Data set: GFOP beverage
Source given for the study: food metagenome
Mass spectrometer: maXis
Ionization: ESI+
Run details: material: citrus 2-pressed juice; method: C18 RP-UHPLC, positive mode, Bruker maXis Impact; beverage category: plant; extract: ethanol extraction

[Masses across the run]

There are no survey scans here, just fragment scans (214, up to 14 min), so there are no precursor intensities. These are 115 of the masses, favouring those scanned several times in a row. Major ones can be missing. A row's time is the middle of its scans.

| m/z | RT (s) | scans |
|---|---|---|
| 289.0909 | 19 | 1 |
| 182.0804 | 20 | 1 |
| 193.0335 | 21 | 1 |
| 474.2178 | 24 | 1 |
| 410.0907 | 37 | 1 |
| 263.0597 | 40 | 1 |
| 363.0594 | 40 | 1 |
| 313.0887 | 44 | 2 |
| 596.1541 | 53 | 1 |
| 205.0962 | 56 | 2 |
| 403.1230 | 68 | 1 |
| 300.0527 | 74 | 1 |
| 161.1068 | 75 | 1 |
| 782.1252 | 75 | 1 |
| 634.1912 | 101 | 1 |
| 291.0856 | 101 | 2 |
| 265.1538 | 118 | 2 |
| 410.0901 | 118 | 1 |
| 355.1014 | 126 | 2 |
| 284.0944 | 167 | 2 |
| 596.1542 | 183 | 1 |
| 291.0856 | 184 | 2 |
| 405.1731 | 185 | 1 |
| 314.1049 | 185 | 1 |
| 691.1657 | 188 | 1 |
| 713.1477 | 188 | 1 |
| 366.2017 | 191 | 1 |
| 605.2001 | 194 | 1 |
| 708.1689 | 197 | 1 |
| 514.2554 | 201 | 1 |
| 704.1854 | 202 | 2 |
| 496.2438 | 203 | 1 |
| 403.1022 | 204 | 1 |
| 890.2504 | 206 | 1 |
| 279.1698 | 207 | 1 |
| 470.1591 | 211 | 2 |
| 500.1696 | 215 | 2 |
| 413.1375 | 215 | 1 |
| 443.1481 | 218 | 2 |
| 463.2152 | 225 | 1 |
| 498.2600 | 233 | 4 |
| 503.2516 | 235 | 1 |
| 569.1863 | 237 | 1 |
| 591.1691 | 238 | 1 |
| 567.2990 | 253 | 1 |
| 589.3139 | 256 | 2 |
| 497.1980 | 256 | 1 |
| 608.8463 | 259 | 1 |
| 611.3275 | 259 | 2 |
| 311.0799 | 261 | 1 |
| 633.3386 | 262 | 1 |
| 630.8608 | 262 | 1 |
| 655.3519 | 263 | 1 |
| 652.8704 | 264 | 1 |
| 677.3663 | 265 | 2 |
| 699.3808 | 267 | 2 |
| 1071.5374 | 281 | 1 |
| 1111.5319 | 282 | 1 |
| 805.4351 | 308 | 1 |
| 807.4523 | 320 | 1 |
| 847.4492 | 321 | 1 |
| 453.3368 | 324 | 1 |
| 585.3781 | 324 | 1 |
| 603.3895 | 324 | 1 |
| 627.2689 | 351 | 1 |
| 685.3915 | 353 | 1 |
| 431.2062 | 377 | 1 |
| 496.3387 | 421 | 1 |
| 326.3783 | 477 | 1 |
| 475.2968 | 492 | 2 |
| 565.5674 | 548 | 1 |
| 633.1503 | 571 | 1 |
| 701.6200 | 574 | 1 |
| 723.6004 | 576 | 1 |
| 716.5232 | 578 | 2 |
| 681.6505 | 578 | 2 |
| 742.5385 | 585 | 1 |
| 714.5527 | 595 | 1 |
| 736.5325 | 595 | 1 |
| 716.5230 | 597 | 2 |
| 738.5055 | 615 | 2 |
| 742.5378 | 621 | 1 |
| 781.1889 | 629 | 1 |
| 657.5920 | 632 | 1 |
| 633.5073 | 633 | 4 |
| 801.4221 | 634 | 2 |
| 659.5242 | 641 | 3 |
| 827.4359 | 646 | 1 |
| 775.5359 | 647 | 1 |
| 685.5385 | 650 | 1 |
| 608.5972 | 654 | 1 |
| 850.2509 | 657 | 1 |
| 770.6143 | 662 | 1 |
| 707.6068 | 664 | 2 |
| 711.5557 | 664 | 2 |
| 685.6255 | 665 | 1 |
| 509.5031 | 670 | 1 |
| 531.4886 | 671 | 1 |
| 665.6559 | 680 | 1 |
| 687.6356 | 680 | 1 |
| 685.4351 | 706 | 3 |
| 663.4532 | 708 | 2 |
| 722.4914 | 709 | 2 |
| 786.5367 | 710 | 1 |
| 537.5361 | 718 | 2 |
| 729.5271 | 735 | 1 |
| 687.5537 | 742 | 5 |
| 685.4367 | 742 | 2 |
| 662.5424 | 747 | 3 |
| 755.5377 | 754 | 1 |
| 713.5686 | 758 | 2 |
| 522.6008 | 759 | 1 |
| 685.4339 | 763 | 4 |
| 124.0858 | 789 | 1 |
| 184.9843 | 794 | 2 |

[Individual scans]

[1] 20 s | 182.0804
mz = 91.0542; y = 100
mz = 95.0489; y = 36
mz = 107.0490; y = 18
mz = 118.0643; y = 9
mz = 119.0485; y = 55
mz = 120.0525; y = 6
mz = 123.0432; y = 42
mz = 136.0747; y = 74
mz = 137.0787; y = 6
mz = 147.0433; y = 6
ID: Putatively Tyrosine (C9H11NO3, [M+H]+): NC(Cc1ccc(O)cc1)C(=O)O

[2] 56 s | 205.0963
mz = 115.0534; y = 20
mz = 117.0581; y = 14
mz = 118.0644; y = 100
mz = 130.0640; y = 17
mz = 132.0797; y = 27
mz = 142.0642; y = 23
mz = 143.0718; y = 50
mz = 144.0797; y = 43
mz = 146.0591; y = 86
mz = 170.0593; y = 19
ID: Level 2: Tryptophan | C11H12N2O2 | [M+H]+ | NC(Cc1c[nH]c2ccccc12)C(=O)O

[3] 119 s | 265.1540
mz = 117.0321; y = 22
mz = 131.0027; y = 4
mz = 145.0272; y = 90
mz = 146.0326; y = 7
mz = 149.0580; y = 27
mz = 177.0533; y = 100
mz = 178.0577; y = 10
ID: [M+H]+, C14H20N2O3, C(CCCN)NC(=O)C=Cc1ccc(O)c(OC)c1, Feruloylputrescine [level 2]

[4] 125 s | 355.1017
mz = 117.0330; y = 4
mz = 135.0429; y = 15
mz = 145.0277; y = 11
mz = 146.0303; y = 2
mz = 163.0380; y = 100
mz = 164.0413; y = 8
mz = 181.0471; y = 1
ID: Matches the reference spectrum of Chlorogenic Acid. Formula C16H18O9, ion [M+H]+, structure O=C(C=Cc1ccc(O)c(O)c1)OC1CC(O)(C(=O)O)CC(O)C1O. The spectrum does not separate it from Cryptochlorogenic acid (O=C(C=Cc1ccc(O)c(O)c1)OC1C(O)CC(O)(C(=O)O)CC1O).

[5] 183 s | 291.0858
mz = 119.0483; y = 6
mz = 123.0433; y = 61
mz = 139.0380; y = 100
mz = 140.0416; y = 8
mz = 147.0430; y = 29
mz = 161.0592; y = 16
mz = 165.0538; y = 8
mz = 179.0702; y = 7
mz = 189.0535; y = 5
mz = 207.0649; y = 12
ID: Neutral formula C15H14O6 ([M+H]+); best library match epicatechin, SMILES Oc1cc(O)c2c(c1)OC(c1ccc(O)c(O)c1)C(O)C2. Ambiguous: 3`,4,4`,5,7-Pentahydroxyflavan (Oc1cc(O)c2c(c1)OC(c1ccc(O)c(O)c1)CC2O) fits too.

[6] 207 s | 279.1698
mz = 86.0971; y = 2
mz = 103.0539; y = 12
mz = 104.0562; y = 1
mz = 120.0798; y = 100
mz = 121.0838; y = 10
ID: Tentatively 2-[[(2S)-2-amino-3-phenylpropanoyl]amino]hexanoic acid, CCCCC(NC(=O)C(N)Cc1ccccc1)C(=O)O or a related isomer (C15H22N2O3, [M+H]+). Estimated probability 0.52. Likely class: Carboxylic acids and derivatives.

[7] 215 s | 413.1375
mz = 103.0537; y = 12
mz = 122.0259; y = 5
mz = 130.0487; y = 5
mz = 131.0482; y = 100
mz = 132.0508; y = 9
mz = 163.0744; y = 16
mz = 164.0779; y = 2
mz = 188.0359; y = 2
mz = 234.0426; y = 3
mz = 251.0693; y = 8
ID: [M+H]+ of C18H24N2O7S; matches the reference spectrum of COc1cc(C=CCNC(CCC(=O)NC(CS)C(=O)O)C(=O)O)ccc1O.

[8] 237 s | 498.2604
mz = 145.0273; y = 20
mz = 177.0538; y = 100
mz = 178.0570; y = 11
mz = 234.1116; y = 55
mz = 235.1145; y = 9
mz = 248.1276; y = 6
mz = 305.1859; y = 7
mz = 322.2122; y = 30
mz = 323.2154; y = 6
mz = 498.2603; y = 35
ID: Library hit: Di-feruloyl-spermidine; C27H35N3O6; [M+H]+; COc1cc(C=CC(=O)NCCCCNCCCNC(=O)C=Cc2ccc(O)c(OC)c2)ccc1O.

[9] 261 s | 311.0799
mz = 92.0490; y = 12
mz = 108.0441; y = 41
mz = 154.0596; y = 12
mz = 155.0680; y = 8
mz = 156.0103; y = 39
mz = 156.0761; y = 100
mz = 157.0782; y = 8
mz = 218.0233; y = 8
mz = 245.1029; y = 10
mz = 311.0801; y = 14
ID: Peaks explained: 156.0761 C6H10N3O2+, 156.0103 C6H6NO2S+, 108.0441 C6H6NO+. [M+H]+ of C12H14N4O4S, probably Sulfadimethoxine, COc1cc(NS(=O)(=O)c2ccc(N)cc2)nc(OC)n1. Estimated probability 0.79.
Structure candidates for C12H14N4O4S [M+H]+, most likely first: Sulfadimethoxine, COc1cc(NS(=O)(=O)c2ccc(N)cc2)nc(OC)n1 0.79 | sulphamoprine, COc1cc(OC)nc(NS(=O)(=O)c2ccc(N)cc2)n1 0.09 | Sulfadoxine, COc1ncnc(NS(=O)(=O)c2ccc(N)cc2)c1OC 0.05 | other 0.07

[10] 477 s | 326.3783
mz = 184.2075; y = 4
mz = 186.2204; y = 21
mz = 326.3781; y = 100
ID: Likely Didecyl-dimethylammonium, CCCCCCCCCC[N+](C)(C)CCCCCCCCCC or a close isomer (C22H48N, [M]+). A better scan would help confirm this. Estimated probability 0.86.

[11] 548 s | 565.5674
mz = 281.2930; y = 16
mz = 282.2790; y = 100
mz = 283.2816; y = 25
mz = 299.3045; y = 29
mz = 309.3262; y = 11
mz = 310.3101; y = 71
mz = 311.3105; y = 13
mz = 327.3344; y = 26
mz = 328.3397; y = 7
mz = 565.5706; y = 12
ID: Tentatively N-[2-(hexadecanoylamino)ethyl]octadecanamide, CCCCCCCCCCCCCCCCCC(=O)NCCNC(=O)CCCCCCCCCCCCCCC or a related isomer (C36H72N2O2, [M+H]+). Estimated probability 0.52.
Structure candidates for C36H72N2O2 [M+H]+, most likely first: N-[2-(hexadecanoylamino)ethyl]octadecanamide, CCCCCCCCCCCCCCCCCC(=O)NCCNC(=O)CCCCCCCCCCCCCCC 0.43 | other 0.57

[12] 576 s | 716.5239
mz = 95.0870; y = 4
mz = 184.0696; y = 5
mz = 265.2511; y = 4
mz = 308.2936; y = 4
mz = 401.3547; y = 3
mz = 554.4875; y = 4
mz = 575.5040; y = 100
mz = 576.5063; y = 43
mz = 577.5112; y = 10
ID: [M+H]+ of PE 34:2, C39H74NO8P (rule-based lipid annotation).

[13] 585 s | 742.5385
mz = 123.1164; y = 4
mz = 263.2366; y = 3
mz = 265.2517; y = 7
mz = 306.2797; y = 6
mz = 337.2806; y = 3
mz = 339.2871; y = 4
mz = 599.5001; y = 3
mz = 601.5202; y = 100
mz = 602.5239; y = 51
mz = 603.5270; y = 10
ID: Fragment formulas: 602.5239 C35H73NO4P+, 339.2871 C21H39O3+, 265.2517 C18H33O+. Level 3: PE 36:3 | C41H76NO8P | [M+H]+.

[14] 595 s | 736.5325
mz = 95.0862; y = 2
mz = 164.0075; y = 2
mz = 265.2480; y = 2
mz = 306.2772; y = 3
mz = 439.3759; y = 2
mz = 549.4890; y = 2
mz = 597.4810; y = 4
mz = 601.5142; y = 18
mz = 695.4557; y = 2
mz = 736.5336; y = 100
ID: Tentatively the lipid HexCer 34:2;O3 (C40H75NO9, [M+Na]+). Another ion of the same compound would help confirm this. Estimated probability 0.89.

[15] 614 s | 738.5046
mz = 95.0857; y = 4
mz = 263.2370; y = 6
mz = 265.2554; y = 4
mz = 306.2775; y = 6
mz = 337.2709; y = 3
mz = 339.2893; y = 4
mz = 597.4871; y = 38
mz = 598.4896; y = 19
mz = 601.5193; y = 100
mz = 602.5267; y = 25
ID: Peaks explained: 598.4896 C35H69NO4P+, 597.4871 C39H65O4+. Level 3: PE 36:5 | C41H72NO8P | [M+H]+.

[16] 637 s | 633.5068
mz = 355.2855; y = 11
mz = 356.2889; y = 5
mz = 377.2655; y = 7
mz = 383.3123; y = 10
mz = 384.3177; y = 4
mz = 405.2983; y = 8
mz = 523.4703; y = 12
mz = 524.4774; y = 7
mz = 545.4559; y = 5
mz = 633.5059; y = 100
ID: Ion C37H70NaO6+, likely [M+Na]+ of C37H70O6; structure open. Estimated probability 1.00.

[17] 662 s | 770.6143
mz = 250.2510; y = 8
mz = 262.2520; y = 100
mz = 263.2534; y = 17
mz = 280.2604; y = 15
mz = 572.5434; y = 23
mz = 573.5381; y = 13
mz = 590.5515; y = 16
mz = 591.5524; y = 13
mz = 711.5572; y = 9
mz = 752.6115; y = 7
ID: [M+H]+ of HexCer 38:2;O3, C44H83NO9. Estimated probability 0.99.

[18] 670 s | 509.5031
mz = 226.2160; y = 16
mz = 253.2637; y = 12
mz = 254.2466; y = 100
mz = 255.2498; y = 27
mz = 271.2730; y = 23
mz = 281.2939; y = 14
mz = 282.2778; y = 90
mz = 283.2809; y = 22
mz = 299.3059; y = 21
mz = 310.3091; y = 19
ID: Tentatively N-[2-(tetradecanoylamino)ethyl]hexadecanamide, CCCCCCCCCCCCCCCC(=O)NCCNC(=O)CCCCCCCCCCCCC or a related isomer (C32H64N2O2, [M+H]+). Estimated probability 0.50.

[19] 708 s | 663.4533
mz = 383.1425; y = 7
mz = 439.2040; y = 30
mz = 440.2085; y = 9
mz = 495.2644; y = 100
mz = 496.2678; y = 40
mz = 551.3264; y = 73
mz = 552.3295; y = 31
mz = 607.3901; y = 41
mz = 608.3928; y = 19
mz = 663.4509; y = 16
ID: Assigned ions: 607.3901 C38H56O4P+, 551.3264 C34H48O4P+, 495.2644 C30H40O4P+. Level 2: Tris(2,4-di-tert-butylphenyl)phosphate | C42H63O4P | [M+H]+ | CC(C)(C)c1ccc(OP(=O)(Oc2ccc(C(C)(C)C)cc2C(C)(C)C)Oc2ccc(C(C)(C)C)cc2C(C)(C)C)c(C(C)(C)C)c1

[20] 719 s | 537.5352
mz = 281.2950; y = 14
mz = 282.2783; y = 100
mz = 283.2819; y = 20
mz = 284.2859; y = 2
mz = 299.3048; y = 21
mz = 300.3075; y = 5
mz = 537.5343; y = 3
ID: Assigned product ions: 299.3048 C18H39N2O+, 282.2783 C18H36NO+, 281.2950 C18H37N2+. Tentatively N-[2-(hexadecanoylamino)ethyl]hexadecanamide, CCCCCCCCCCCCCCCC(=O)NCCNC(=O)CCCCCCCCCCCCCCC or a related isomer (C34H68N2O2, [M+H]+). Estimated probability 0.68.

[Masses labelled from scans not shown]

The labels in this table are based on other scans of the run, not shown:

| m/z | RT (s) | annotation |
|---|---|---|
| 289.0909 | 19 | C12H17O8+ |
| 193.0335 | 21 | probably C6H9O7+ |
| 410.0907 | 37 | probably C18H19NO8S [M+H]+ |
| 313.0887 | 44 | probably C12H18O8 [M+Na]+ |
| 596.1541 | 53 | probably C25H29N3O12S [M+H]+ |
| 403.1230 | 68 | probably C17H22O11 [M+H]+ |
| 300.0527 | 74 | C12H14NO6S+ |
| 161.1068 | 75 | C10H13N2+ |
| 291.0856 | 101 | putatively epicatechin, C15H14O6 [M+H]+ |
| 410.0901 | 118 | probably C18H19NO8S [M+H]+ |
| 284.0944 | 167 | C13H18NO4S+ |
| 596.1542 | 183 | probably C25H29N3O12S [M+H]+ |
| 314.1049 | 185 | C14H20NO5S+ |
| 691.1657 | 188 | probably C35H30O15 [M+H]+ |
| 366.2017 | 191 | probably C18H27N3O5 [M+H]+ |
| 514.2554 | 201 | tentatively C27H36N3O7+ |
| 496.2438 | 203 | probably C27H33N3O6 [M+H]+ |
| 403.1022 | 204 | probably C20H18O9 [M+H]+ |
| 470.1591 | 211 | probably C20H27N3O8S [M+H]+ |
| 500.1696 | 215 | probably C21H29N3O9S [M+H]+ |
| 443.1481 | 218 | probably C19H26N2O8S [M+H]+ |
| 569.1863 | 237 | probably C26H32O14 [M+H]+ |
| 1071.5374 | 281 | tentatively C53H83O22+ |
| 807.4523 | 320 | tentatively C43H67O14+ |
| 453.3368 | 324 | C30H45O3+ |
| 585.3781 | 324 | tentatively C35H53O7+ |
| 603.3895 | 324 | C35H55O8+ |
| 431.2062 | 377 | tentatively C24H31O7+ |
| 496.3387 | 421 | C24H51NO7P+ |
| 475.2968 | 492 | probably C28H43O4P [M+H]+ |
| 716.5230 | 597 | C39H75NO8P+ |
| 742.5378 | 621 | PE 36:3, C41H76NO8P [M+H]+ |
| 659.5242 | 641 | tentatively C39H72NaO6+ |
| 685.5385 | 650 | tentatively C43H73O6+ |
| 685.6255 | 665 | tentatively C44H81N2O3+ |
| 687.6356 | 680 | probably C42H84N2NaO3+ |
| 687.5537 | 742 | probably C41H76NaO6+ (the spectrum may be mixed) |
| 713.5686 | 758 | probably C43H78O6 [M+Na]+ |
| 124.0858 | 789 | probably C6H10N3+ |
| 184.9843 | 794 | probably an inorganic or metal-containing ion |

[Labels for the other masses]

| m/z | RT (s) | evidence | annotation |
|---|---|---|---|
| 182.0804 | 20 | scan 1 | putatively Tyrosine, C9H11NO3 [M+H]+ |
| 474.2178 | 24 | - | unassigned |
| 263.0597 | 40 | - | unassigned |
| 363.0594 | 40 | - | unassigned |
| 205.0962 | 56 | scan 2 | putatively Tryptophan, C11H12N2O2 [M+H]+ |
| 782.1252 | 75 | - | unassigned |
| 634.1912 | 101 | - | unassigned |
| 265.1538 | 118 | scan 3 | putatively Feruloylputrescine, C14H20N2O3 [M+H]+ |
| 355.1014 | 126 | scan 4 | putatively Chlorogenic Acid or an isomer, C16H18O9 [M+H]+ |
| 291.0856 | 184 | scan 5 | putatively epicatechin or an isomer, C15H14O6 [M+H]+ |
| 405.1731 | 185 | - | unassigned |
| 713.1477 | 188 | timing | probably [M+Na]+ of the molecule that gives 691.1657 (C35H30O15) |
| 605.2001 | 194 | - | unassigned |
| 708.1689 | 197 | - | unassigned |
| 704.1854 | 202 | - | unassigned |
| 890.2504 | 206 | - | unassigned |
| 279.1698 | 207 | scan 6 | tentatively 2-[[(2S)-2-amino-3-phenylpropanoyl]amino]hexanoic acid or an isomer, C15H22N2O3 [M+H]+ |
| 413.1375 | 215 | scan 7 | putatively COc1cc(C=CCNC(CCC(=O)NC(CS)C(=O)O)C(=O)O)ccc1O, C18H24N2O7S [M+H]+ |
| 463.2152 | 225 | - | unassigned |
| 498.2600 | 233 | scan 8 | putatively Di-feruloyl-spermidine, C27H35N3O6 [M+H]+ |
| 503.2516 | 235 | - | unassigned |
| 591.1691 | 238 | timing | probably [M+Na]+ of the molecule that gives 569.1863 (C26H32O14) |
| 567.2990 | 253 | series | probably an ethoxylated polymer, one of a series with steps of C2H4O |
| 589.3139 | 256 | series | probably an ethoxylated polymer, one of a series with steps of C2H4O |
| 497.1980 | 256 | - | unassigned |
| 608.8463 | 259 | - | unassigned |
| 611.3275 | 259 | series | probably an ethoxylated polymer, one of a series with steps of C2H4O |
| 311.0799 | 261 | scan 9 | likely Sulfadimethoxine, C12H14N4O4S [M+H]+, often an added standard |
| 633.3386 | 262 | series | probably an ethoxylated polymer, one of a series with steps of C2H4O |
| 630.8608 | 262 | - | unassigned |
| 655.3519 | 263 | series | probably an ethoxylated polymer, one of a series with steps of C2H4O |
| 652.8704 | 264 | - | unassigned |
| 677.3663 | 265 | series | probably an ethoxylated polymer, one of a series with steps of C2H4O |
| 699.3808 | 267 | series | probably an ethoxylated polymer, one of a series with steps of C2H4O |
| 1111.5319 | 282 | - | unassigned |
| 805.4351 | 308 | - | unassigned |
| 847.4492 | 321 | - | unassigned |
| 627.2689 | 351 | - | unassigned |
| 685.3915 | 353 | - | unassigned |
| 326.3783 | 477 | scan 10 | likely Didecyl-dimethylammonium or an isomer, C22H48N [M]+, usually a lab contaminant |
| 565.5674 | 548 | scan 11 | tentatively N-[2-(hexadecanoylamino)ethyl]octadecanamide or an isomer, C36H72N2O2 [M+H]+, usually a lab contaminant |
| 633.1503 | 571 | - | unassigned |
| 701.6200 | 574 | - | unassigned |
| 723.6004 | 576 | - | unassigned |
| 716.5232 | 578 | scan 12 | PE 34:2, C39H74NO8P [M+H]+ |
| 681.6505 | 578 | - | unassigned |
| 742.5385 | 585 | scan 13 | PE 36:3, C41H76NO8P [M+H]+ |
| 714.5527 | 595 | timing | probably [M+H]+ of the molecule that gives 736.5325 (tentatively HexCer 34:2;O3) |
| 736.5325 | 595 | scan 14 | tentatively HexCer 34:2;O3, C40H75NO9 [M+Na]+ |
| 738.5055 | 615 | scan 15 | PE 36:5, C41H72NO8P [M+H]+ |
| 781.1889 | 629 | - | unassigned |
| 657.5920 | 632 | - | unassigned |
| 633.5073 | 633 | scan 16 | probably C37H70O6 [M+Na]+ |
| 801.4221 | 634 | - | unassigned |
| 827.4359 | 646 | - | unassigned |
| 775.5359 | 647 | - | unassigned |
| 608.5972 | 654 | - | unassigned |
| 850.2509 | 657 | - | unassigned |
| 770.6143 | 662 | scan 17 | HexCer 38:2;O3, C44H83NO9 [M+H]+ |
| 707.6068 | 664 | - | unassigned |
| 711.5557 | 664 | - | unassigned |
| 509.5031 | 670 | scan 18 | tentatively N-[2-(tetradecanoylamino)ethyl]hexadecanamide or an isomer, C32H64N2O2 [M+H]+, usually a lab contaminant |
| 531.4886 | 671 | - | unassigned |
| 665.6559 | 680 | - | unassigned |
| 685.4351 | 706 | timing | probably [M+Na]+ of the molecule that gives 663.4532 (putatively Tris(2,4-di-tert-butylphenyl)phosphate), usually a lab contaminant |
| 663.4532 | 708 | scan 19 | putatively Tris(2,4-di-tert-butylphenyl)phosphate, C42H63O4P [M+H]+, usually a lab contaminant |
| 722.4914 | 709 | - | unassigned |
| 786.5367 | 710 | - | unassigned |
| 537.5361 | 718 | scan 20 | tentatively N-[2-(hexadecanoylamino)ethyl]hexadecanamide or an isomer, C34H68N2O2 [M+H]+, usually a lab contaminant |
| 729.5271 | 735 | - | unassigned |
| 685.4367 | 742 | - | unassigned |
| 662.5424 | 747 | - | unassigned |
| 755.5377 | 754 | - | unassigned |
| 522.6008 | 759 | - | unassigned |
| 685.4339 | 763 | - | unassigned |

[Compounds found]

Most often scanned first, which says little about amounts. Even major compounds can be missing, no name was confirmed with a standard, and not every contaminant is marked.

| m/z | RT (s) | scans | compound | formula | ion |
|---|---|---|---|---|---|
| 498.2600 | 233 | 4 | putatively Di-feruloyl-spermidine | C27H35N3O6 | [M+H]+ |
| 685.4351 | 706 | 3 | putatively Tris(2,4-di-tert-butylphenyl)phosphate, usually a lab contaminant | C42H63O4P | probably [M+Na]+ |
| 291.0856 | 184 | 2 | putatively epicatechin or an isomer | C15H14O6 | [M+H]+ |
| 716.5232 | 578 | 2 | PE 34:2 | C39H74NO8P | [M+H]+ |
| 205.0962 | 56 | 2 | putatively Tryptophan | C11H12N2O2 | [M+H]+ |
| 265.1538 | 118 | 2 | putatively Feruloylputrescine | C14H20N2O3 | [M+H]+ |
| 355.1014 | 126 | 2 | putatively Chlorogenic Acid or an isomer | C16H18O9 | [M+H]+ |
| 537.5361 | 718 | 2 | tentatively N-[2-(hexadecanoylamino)ethyl]hexadecanamide or an isomer, usually a lab contaminant | C34H68N2O2 | [M+H]+ |
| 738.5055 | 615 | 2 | PE 36:5 | C41H72NO8P | [M+H]+ |
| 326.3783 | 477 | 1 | likely Didecyl-dimethylammonium or an isomer, usually a lab contaminant | C22H48N | [M]+ |
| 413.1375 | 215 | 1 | putatively COc1cc(C=CCNC(CCC(=O)NC(CS)C(=O)O)C(=O)O)ccc1O | C18H24N2O7S | [M+H]+ |
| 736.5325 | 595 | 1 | tentatively HexCer 34:2;O3 | C40H75NO9 | [M+Na]+ |
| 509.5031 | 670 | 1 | tentatively N-[2-(tetradecanoylamino)ethyl]hexadecanamide or an isomer, usually a lab contaminant | C32H64N2O2 | [M+H]+ |
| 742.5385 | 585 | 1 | PE 36:3 | C41H76NO8P | [M+H]+ |
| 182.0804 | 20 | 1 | putatively Tyrosine | C9H11NO3 | [M+H]+ |
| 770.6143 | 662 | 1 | HexCer 38:2;O3 | C44H83NO9 | [M+H]+ |
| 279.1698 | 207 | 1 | tentatively 2-[[(2S)-2-amino-3-phenylpropanoyl]amino]hexanoic acid or an isomer | C15H22N2O3 | [M+H]+ |
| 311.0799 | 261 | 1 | likely Sulfadimethoxine, often an added standard | C12H14N4O4S | [M+H]+ |
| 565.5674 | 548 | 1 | tentatively N-[2-(hexadecanoylamino)ethyl]octadecanamide or an isomer, usually a lab contaminant | C36H72N2O2 | [M+H]+ |